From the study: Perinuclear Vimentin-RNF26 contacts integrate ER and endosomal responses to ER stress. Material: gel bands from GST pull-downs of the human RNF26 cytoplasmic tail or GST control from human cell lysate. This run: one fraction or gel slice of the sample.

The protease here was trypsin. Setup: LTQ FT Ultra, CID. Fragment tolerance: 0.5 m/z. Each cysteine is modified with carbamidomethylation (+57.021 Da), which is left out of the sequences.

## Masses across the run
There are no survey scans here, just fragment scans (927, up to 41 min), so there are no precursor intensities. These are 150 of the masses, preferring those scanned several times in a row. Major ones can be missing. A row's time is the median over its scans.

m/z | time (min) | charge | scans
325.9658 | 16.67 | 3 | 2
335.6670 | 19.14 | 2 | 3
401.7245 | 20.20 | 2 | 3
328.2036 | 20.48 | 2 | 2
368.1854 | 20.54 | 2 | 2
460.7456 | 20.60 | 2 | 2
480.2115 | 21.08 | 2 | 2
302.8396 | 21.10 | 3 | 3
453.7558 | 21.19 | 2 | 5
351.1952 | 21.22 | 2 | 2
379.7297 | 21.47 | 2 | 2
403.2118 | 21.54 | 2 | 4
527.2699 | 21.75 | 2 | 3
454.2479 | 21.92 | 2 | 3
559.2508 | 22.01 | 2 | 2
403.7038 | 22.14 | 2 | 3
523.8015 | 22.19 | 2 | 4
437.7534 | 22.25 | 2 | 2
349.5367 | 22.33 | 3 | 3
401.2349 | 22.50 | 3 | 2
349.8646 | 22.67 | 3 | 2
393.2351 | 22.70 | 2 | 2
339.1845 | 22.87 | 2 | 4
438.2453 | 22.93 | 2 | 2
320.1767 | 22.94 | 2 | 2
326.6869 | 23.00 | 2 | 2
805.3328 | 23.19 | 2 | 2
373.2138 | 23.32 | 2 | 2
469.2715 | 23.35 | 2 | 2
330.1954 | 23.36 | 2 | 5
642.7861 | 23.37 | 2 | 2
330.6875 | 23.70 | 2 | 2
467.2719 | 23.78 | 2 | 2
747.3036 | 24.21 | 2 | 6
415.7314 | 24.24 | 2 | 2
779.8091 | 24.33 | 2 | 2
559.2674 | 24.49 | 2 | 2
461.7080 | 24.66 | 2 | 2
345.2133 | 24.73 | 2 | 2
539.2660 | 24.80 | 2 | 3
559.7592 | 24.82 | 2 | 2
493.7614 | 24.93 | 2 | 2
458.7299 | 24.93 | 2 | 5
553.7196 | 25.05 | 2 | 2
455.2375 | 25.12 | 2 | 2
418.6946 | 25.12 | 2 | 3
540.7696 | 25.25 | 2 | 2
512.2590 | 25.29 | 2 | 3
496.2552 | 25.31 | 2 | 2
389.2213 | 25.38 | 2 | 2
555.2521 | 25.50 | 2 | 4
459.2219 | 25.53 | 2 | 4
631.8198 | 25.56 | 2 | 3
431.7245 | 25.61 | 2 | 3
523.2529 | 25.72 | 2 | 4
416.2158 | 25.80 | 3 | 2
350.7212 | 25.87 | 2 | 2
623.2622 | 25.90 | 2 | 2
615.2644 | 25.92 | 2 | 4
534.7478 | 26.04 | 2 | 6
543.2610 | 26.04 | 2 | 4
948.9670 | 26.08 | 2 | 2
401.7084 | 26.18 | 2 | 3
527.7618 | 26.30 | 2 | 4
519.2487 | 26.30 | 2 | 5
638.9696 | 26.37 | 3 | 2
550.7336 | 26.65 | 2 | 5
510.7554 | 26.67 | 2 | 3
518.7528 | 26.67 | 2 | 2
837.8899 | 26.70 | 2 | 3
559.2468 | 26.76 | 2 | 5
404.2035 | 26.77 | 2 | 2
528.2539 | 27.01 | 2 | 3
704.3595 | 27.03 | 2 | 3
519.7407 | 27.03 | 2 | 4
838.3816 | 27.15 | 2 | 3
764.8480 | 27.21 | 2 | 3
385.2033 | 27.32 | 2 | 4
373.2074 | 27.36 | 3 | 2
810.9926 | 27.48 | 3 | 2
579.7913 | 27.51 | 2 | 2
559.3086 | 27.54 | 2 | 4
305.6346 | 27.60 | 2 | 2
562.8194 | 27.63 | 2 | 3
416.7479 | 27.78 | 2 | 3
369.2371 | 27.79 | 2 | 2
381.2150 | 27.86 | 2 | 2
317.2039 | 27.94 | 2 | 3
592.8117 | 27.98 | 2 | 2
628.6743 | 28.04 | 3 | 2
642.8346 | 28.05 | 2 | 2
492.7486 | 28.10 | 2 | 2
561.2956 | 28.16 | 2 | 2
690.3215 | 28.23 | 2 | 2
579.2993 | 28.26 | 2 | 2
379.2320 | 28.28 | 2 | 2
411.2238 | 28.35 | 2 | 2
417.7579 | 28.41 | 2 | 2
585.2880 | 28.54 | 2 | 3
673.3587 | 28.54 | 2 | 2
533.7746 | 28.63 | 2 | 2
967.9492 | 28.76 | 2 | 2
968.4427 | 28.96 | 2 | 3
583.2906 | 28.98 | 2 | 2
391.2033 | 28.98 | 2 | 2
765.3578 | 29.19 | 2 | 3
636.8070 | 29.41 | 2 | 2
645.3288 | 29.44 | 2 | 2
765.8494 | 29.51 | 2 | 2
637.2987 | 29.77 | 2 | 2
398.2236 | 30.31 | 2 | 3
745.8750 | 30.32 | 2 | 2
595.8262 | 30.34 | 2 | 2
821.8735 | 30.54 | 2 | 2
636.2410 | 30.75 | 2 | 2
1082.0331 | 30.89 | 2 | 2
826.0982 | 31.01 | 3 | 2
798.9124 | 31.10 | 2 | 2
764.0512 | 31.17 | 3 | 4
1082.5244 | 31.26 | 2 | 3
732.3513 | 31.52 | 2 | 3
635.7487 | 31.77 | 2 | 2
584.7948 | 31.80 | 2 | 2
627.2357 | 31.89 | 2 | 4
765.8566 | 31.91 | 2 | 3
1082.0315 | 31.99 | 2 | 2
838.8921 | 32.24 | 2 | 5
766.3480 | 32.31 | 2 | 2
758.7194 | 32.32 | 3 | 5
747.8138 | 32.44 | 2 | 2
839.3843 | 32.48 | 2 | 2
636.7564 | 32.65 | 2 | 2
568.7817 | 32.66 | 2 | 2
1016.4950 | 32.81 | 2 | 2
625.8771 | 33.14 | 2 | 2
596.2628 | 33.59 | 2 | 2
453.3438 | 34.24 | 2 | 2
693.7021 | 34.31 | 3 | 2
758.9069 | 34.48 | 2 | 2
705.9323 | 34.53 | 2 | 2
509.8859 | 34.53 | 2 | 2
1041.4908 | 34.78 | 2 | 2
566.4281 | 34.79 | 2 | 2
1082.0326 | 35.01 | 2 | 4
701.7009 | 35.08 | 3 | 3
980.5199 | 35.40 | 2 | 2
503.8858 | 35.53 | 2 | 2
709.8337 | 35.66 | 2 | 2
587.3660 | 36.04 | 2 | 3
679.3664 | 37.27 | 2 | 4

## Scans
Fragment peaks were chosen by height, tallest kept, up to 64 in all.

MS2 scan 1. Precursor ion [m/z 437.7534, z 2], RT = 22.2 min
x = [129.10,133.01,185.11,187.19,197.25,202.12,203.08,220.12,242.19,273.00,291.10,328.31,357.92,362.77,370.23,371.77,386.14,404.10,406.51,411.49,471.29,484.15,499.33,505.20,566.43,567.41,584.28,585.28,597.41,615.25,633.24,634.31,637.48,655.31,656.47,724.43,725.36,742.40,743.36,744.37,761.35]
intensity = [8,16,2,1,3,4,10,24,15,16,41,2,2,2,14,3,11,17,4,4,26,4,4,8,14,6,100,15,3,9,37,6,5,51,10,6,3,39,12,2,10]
Peak annotations:
133.01 → y1+
220.12 → y2+
291.10 → y3+
404.10 → y4+
505.20 → y5+
633.24 → y6+
761.35 → y7+
242.19 → b2+
370.23 → b3+
471.29 → b4+
584.28 → b5+
655.31 → b6+
742.40 → b7+
202.12 → y2-H2O+
203.08 → y2-NH3+
273.00 → y3-H2O+
386.14 → y4-H2O+
615.25 → y6-H2O+
637.48 → b6-H2O+
724.43 → b7-H2O+
585.28 → b5+ M+1
634.31 → y6+ M+1
656.47 → b6+ M+1
Sequence: IKQTIASN, near certain, 99%
Source protein: Serine protease 1 (PRSS1, P00760, Bos taurus), a common contaminant

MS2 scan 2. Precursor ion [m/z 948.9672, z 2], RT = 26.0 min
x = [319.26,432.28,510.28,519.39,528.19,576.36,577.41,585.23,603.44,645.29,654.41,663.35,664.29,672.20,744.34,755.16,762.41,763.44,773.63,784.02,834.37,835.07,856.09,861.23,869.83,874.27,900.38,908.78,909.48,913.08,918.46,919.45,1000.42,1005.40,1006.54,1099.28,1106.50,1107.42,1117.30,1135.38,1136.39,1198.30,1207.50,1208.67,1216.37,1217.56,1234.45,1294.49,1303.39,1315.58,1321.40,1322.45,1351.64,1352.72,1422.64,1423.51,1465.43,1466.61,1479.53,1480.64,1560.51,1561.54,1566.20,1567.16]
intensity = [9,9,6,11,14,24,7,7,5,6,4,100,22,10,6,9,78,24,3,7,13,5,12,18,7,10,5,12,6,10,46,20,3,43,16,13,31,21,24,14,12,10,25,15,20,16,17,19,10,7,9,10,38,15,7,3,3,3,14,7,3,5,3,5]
Peak annotations:
319.26 → y3+
432.28 → y4+
519.39 → y5+
576.36 → y6+
663.35 → y7+
762.41 → y8+
861.23 → y9+
918.46 → y10+
1005.40 → y11+
1106.50 → y12+
1207.50 → y13+
1294.49 → y14+
1351.64 → y15+
1422.64 → y16+
1479.53 → y17+
784.02 → y18++
834.37 → y19++
869.83 → y20++
1135.38 → b14+
1234.45 → b15+
1321.40 → b16+
1465.43 → b18+
645.29 → y7-H2O+
744.34 → y8-H2O+
900.38 → y10-H2O+
528.19 → b7-H2O+
585.23 → b8-H2O+
672.20 → b9-H2O+
874.27 → b11-H2O+
1117.30 → b14-H2O+
1216.37 → b15-H2O+
1303.39 → b16-H2O+
1560.51 → b19-H2O+
577.41 → y6+ M+1
664.29 → y7+ M+1
763.44 → y8+ M+1
919.45 → y10+ M+1
1006.54 → y11+ M+1
1107.42 → y12+ M+1
1136.39 → b14+ M+1
1208.67 → y13+ M+1
1217.56 → b15-H2O+ M+1
1352.72 → y15+ M+1
1423.51 → y16+ M+1
1466.61 → b18+ M+1
1480.64 → y17+ M+1
Sequence: SAATSGAGSTTSGVVSGSLGSR, near certain, 99%
Source protein: E3 ubiquitin-protein ligase HUWE1 (HUWE1, Q7Z6Z7)

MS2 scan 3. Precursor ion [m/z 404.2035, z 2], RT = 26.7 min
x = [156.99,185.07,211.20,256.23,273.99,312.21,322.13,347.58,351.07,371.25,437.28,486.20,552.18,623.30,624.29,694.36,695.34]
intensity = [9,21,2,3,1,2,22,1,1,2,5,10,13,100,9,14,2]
Peak annotations:
322.13 → y2+
437.28 → y3+
552.18 → y4+
623.30 → y5+
694.36 → y6+
185.07 → b2+
256.23 → b3+
371.25 → b4+
486.20 → b5+
156.99 → y1-H2O+ or a2+
624.29 → y5+ M+1
695.34 → y6+ M+1
Sequence: LAADDFR, near certain, 98%
Source protein: Keratin, type I cytoskeletal 10 (KRT10, P13645) (or a close relative), a common contaminant

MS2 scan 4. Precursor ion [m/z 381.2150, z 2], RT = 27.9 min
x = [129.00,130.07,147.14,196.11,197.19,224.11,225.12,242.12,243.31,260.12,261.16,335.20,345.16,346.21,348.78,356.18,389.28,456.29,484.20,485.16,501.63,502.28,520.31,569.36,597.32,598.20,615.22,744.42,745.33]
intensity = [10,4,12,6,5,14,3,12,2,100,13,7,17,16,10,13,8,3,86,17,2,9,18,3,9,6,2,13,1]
Peak annotations:
147.14 → y1+
389.28 → b4+
615.22 → b6+
356.18 → y3-NH3+
242.12 → b3-H2O+
484.20 → b5-H2O+
597.32 → b6-H2O+
260.12 → b3+ or y2+
502.28 → b5+ or y4+
485.16 → b5-H2O+ M+1
Sequence: MAGELIK, likely, 70% / AGLMLEK, long shot, 15% / anything else, long shot, 15%
Source protein: Probable ATP-dependent RNA helicase DDX53 (DDX53, Q86TM3), if the peptide is right

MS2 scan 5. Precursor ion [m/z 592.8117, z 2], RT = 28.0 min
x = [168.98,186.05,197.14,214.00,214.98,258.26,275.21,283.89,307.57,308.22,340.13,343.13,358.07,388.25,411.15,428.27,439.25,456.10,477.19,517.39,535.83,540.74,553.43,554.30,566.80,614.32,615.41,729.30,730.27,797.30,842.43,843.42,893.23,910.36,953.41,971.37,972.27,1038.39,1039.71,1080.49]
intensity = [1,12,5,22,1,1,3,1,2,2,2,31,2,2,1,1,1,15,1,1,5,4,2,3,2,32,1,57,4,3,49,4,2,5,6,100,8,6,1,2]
Peak annotations:
275.21 → y2+
614.32 → y5+
729.30 → y6+
842.43 → y7+
971.37 → y8+
535.83 → y9++
214.00 → b2+
343.13 → b3+
456.10 → b4+
797.30 → b7+
910.36 → b8+
1038.39 → b9+
953.41 → y8-H2O+
197.14 → b2-NH3+
554.30 → b5-NH3+
186.05 → a2+
615.41 → y5+ M+1
730.27 → y6+ M+1
843.42 → y7+ M+1
972.27 → y8+ M+1
Sequence: NVEIDPEIQK, near certain, 99%
Source protein: Keratin, type II cytoskeletal 1 (KRT1, P04264) (or a close relative), a common contaminant

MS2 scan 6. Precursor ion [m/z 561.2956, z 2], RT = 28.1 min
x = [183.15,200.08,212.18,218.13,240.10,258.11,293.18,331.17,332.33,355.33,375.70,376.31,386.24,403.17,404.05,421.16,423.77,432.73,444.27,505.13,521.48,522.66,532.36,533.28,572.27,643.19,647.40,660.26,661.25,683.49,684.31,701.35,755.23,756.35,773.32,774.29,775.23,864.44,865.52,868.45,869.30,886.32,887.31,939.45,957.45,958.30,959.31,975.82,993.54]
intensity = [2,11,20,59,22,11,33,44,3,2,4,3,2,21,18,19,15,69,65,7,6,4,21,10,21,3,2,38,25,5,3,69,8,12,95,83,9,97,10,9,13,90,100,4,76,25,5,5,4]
Peak annotations:
218.13 → y2+
331.17 → y3+
444.27 → y4+
572.27 → y5+
701.35 → y6+
864.44 → y7+
432.73 → y7++
993.54 → y8+
258.11 → b2+
421.16 → b3+
200.08 → y2-H2O+
683.49 → y6-H2O+
423.77 → y7-H2O++
240.10 → b2-H2O+
403.17 → b3-H2O+
660.26 → b5-H2O+
773.32 → b6-H2O+
957.45 → b8-H2O+
865.52 → y7+ M+1
958.30 → b8-H2O+ M+1
Sequence: QEYEQLIAK, near certain, 99%
Source protein: Keratin, type I cytoskeletal 9 (KRT9, P35527) (or a close relative), a common contaminant

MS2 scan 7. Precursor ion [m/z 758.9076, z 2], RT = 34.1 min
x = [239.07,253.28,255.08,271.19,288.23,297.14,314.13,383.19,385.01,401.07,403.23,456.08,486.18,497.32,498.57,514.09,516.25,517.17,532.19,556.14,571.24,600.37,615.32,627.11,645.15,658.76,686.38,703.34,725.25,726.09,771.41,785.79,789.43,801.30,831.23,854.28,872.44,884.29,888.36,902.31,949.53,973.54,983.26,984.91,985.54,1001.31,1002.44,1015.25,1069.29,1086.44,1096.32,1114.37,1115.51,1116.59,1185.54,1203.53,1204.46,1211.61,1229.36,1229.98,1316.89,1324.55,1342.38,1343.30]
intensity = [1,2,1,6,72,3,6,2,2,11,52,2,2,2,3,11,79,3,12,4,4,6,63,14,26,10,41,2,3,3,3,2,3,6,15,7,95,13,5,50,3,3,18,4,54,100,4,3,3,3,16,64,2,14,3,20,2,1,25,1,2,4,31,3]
Peak annotations:
288.23 → y2+
403.23 → y3+
516.25 → y4+
615.32 → y5+
686.38 → y6+
872.44 → y8+
985.54 → y9+
1116.59 → y10+
1203.53 → y11+
658.76 → y12++
314.13 → b3+
401.07 → b4+
532.19 → b5+
645.15 → b6+
831.23 → b8+
902.31 → b9+
1001.31 → b10+
1114.37 → b11+
1229.36 → b12+
1342.38 → b13+
271.19 → y2-NH3+
725.25 → y7-H2O+
854.28 → y8-H2O+
1185.54 → y11-H2O+
383.19 → b4-H2O+
514.09 → b5-H2O+
627.11 → b6-H2O+
884.29 → b9-H2O+
983.26 → b10-H2O+
1096.32 → b11-H2O+
1211.61 → b12-H2O+
1324.55 → b13-H2O+
1086.44 → a11+
517.17 → y4+ M+1
1002.44 → b10+ M+1
1115.51 → b11+ M+1
1204.46 → y11+ M+1
1343.30 → b13+ M+1
Sequence: AEISMLEGAVLDIR, near certain, 99%
Source protein: Glutathione S-transferase class-mu 26 kDa isozyme (P08515, Schistosoma japonicum)

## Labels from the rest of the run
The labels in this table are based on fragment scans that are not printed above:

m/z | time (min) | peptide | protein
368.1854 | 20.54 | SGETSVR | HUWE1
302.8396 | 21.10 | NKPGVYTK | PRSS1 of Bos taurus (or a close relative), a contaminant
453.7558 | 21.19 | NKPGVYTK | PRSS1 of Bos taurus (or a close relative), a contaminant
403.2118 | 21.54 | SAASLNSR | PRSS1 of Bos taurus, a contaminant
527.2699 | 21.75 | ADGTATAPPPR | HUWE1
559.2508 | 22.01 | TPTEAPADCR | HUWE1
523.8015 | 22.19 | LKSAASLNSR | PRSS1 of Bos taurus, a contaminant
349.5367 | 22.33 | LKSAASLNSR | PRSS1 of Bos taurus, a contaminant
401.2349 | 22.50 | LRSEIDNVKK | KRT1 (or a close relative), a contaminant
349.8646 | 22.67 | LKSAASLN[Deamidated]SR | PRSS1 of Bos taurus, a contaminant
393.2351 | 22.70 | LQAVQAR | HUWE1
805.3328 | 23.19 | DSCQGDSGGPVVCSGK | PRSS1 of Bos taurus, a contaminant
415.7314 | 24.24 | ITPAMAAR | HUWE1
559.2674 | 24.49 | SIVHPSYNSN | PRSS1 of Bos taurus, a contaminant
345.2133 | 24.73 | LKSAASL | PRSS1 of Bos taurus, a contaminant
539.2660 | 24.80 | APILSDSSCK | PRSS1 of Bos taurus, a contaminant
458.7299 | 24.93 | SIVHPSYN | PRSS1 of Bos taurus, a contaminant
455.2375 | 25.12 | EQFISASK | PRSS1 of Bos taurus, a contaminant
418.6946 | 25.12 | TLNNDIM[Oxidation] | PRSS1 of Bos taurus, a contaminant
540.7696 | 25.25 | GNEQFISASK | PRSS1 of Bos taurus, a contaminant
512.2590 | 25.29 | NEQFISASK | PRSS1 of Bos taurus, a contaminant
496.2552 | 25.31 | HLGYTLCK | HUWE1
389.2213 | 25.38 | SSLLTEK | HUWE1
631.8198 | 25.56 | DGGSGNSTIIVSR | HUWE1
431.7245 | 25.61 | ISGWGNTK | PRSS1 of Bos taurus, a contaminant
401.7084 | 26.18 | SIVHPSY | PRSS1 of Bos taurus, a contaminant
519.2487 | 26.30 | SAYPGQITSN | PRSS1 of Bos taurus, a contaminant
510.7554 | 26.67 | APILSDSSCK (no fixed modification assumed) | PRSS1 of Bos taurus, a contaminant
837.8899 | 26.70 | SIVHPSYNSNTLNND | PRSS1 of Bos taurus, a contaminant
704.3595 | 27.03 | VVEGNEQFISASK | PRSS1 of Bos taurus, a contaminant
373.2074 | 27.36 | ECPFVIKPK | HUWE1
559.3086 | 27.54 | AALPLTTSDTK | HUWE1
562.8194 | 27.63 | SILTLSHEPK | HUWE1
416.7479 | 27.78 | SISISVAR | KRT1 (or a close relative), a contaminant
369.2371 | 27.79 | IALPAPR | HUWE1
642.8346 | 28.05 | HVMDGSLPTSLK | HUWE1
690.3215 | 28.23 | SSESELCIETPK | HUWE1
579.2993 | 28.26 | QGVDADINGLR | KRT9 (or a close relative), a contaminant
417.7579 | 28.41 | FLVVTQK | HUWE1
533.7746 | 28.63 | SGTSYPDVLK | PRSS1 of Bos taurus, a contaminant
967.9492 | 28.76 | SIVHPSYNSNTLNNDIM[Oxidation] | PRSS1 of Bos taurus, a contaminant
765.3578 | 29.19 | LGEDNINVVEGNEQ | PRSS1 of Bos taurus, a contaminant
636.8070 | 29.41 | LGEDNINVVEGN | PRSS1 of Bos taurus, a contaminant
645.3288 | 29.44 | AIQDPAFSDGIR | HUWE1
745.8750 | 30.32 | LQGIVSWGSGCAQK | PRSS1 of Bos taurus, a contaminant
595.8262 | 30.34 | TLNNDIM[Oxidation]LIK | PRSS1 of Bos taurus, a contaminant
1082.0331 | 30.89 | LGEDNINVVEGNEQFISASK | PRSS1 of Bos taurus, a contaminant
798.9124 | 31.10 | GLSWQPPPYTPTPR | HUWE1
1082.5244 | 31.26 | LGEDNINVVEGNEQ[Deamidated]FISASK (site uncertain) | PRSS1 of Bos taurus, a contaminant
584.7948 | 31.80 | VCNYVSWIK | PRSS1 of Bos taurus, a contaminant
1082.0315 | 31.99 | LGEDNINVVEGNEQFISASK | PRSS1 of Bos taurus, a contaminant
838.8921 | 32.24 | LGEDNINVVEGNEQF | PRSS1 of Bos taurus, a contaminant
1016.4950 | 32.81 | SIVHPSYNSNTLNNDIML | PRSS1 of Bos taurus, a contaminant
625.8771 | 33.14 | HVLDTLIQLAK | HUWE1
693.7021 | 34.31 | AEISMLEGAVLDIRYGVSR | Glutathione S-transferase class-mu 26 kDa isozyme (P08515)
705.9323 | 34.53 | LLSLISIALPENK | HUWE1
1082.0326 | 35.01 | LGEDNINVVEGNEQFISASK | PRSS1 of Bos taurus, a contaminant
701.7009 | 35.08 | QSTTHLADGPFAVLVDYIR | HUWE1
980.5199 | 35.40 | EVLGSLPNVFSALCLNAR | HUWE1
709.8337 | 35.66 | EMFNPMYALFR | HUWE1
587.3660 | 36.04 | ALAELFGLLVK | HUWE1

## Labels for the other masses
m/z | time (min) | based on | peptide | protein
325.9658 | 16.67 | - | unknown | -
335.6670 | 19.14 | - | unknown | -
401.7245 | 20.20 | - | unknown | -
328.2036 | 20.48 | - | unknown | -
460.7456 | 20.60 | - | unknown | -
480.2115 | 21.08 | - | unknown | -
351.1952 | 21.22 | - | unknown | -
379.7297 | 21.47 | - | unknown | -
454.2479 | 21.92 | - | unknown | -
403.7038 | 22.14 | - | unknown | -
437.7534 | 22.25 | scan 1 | IKQTIASN | PRSS1 of Bos taurus, a contaminant
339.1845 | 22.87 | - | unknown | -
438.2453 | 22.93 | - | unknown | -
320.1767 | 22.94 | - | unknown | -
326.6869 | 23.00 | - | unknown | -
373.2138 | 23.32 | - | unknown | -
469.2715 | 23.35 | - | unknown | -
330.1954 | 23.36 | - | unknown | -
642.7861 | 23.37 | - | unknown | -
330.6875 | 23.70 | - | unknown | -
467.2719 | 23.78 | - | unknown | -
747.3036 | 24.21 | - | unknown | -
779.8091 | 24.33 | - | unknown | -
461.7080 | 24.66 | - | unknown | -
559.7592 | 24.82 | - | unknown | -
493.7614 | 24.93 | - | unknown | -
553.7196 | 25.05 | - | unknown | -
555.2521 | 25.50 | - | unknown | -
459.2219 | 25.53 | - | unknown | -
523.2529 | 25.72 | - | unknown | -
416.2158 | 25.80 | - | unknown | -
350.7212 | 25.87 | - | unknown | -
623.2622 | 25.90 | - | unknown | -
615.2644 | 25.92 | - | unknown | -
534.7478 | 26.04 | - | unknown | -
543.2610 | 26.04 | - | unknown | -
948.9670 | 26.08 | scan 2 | SAATSGAGSTTSGVVSGSLGSR | HUWE1
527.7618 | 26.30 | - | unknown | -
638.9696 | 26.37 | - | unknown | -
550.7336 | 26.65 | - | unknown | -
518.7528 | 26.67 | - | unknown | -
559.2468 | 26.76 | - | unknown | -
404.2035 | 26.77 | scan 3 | LAADDFR | KRT10 (or a close relative), a contaminant
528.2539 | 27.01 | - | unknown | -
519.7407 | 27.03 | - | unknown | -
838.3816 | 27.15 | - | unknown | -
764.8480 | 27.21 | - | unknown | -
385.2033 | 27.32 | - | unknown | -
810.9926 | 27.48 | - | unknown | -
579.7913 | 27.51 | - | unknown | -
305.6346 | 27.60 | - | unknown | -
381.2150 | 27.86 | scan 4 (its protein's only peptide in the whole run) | MAGELIK (uncertain) | DDX53, if the peptide is right (rests on one peptide)
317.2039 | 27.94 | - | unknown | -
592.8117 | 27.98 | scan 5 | NVEIDPEIQK | KRT1 (or a close relative), a contaminant
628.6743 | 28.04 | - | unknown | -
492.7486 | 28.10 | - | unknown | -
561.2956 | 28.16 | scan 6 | QEYEQLIAK | KRT9 (or a close relative), a contaminant
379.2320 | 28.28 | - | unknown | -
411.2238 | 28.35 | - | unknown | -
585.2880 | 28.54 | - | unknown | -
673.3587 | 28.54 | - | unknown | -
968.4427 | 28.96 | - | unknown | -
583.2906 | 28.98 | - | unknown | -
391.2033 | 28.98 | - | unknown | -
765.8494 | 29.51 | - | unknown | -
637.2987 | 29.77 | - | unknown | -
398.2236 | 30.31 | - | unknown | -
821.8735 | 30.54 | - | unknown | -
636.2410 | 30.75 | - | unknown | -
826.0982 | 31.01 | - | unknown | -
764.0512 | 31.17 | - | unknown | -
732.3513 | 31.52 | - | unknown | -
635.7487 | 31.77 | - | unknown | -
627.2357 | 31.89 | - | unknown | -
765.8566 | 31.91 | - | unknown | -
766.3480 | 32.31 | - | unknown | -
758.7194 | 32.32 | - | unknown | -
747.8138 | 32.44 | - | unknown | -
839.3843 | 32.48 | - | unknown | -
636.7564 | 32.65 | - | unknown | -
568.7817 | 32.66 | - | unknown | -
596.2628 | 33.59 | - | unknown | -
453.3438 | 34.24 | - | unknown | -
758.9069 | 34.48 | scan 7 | AEISMLEGAVLDIR | Glutathione S-transferase class-mu 26 kDa isozyme (P08515)
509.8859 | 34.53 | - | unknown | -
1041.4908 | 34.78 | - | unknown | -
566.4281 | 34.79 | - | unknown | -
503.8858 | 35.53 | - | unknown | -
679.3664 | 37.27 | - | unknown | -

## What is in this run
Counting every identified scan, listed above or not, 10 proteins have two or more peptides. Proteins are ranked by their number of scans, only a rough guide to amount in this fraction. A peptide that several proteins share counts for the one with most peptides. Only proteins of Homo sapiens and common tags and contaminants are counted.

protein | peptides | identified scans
Serine protease 1 (PRSS1, P00760, Bos taurus), a common contaminant | 47 | 156
E3 ubiquitin-protein ligase HUWE1 (HUWE1, Q7Z6Z7) | 95 | 139
Keratin, type II cytoskeletal 1 (KRT1, P04264), a common contaminant | 25 | 38
Keratin, type I cytoskeletal 10 (KRT10, P13645), a common contaminant | 15 | 24
Keratin, type I cytoskeletal 9 (KRT9, P35527), a common contaminant | 14 | 18
Glutathione S-transferase class-mu 26 kDa isozyme (P08515, Schistosoma japonicum) | 9 | 13
Keratin, type II cytoskeletal 2 epidermal (KRT2, P35908), a common contaminant | 9 | 9
Keratin, type I cytoskeletal 14 (KRT14, P02533) (or a close relative), a common contaminant | 3 | 4
Ubiquitin-ribosomal protein eL40 fusion protein (UBA52, P62987) (or a close relative) | 2 | 2
Chymotrypsinogen A (P00766, Bos taurus), a common contaminant | 2 | 2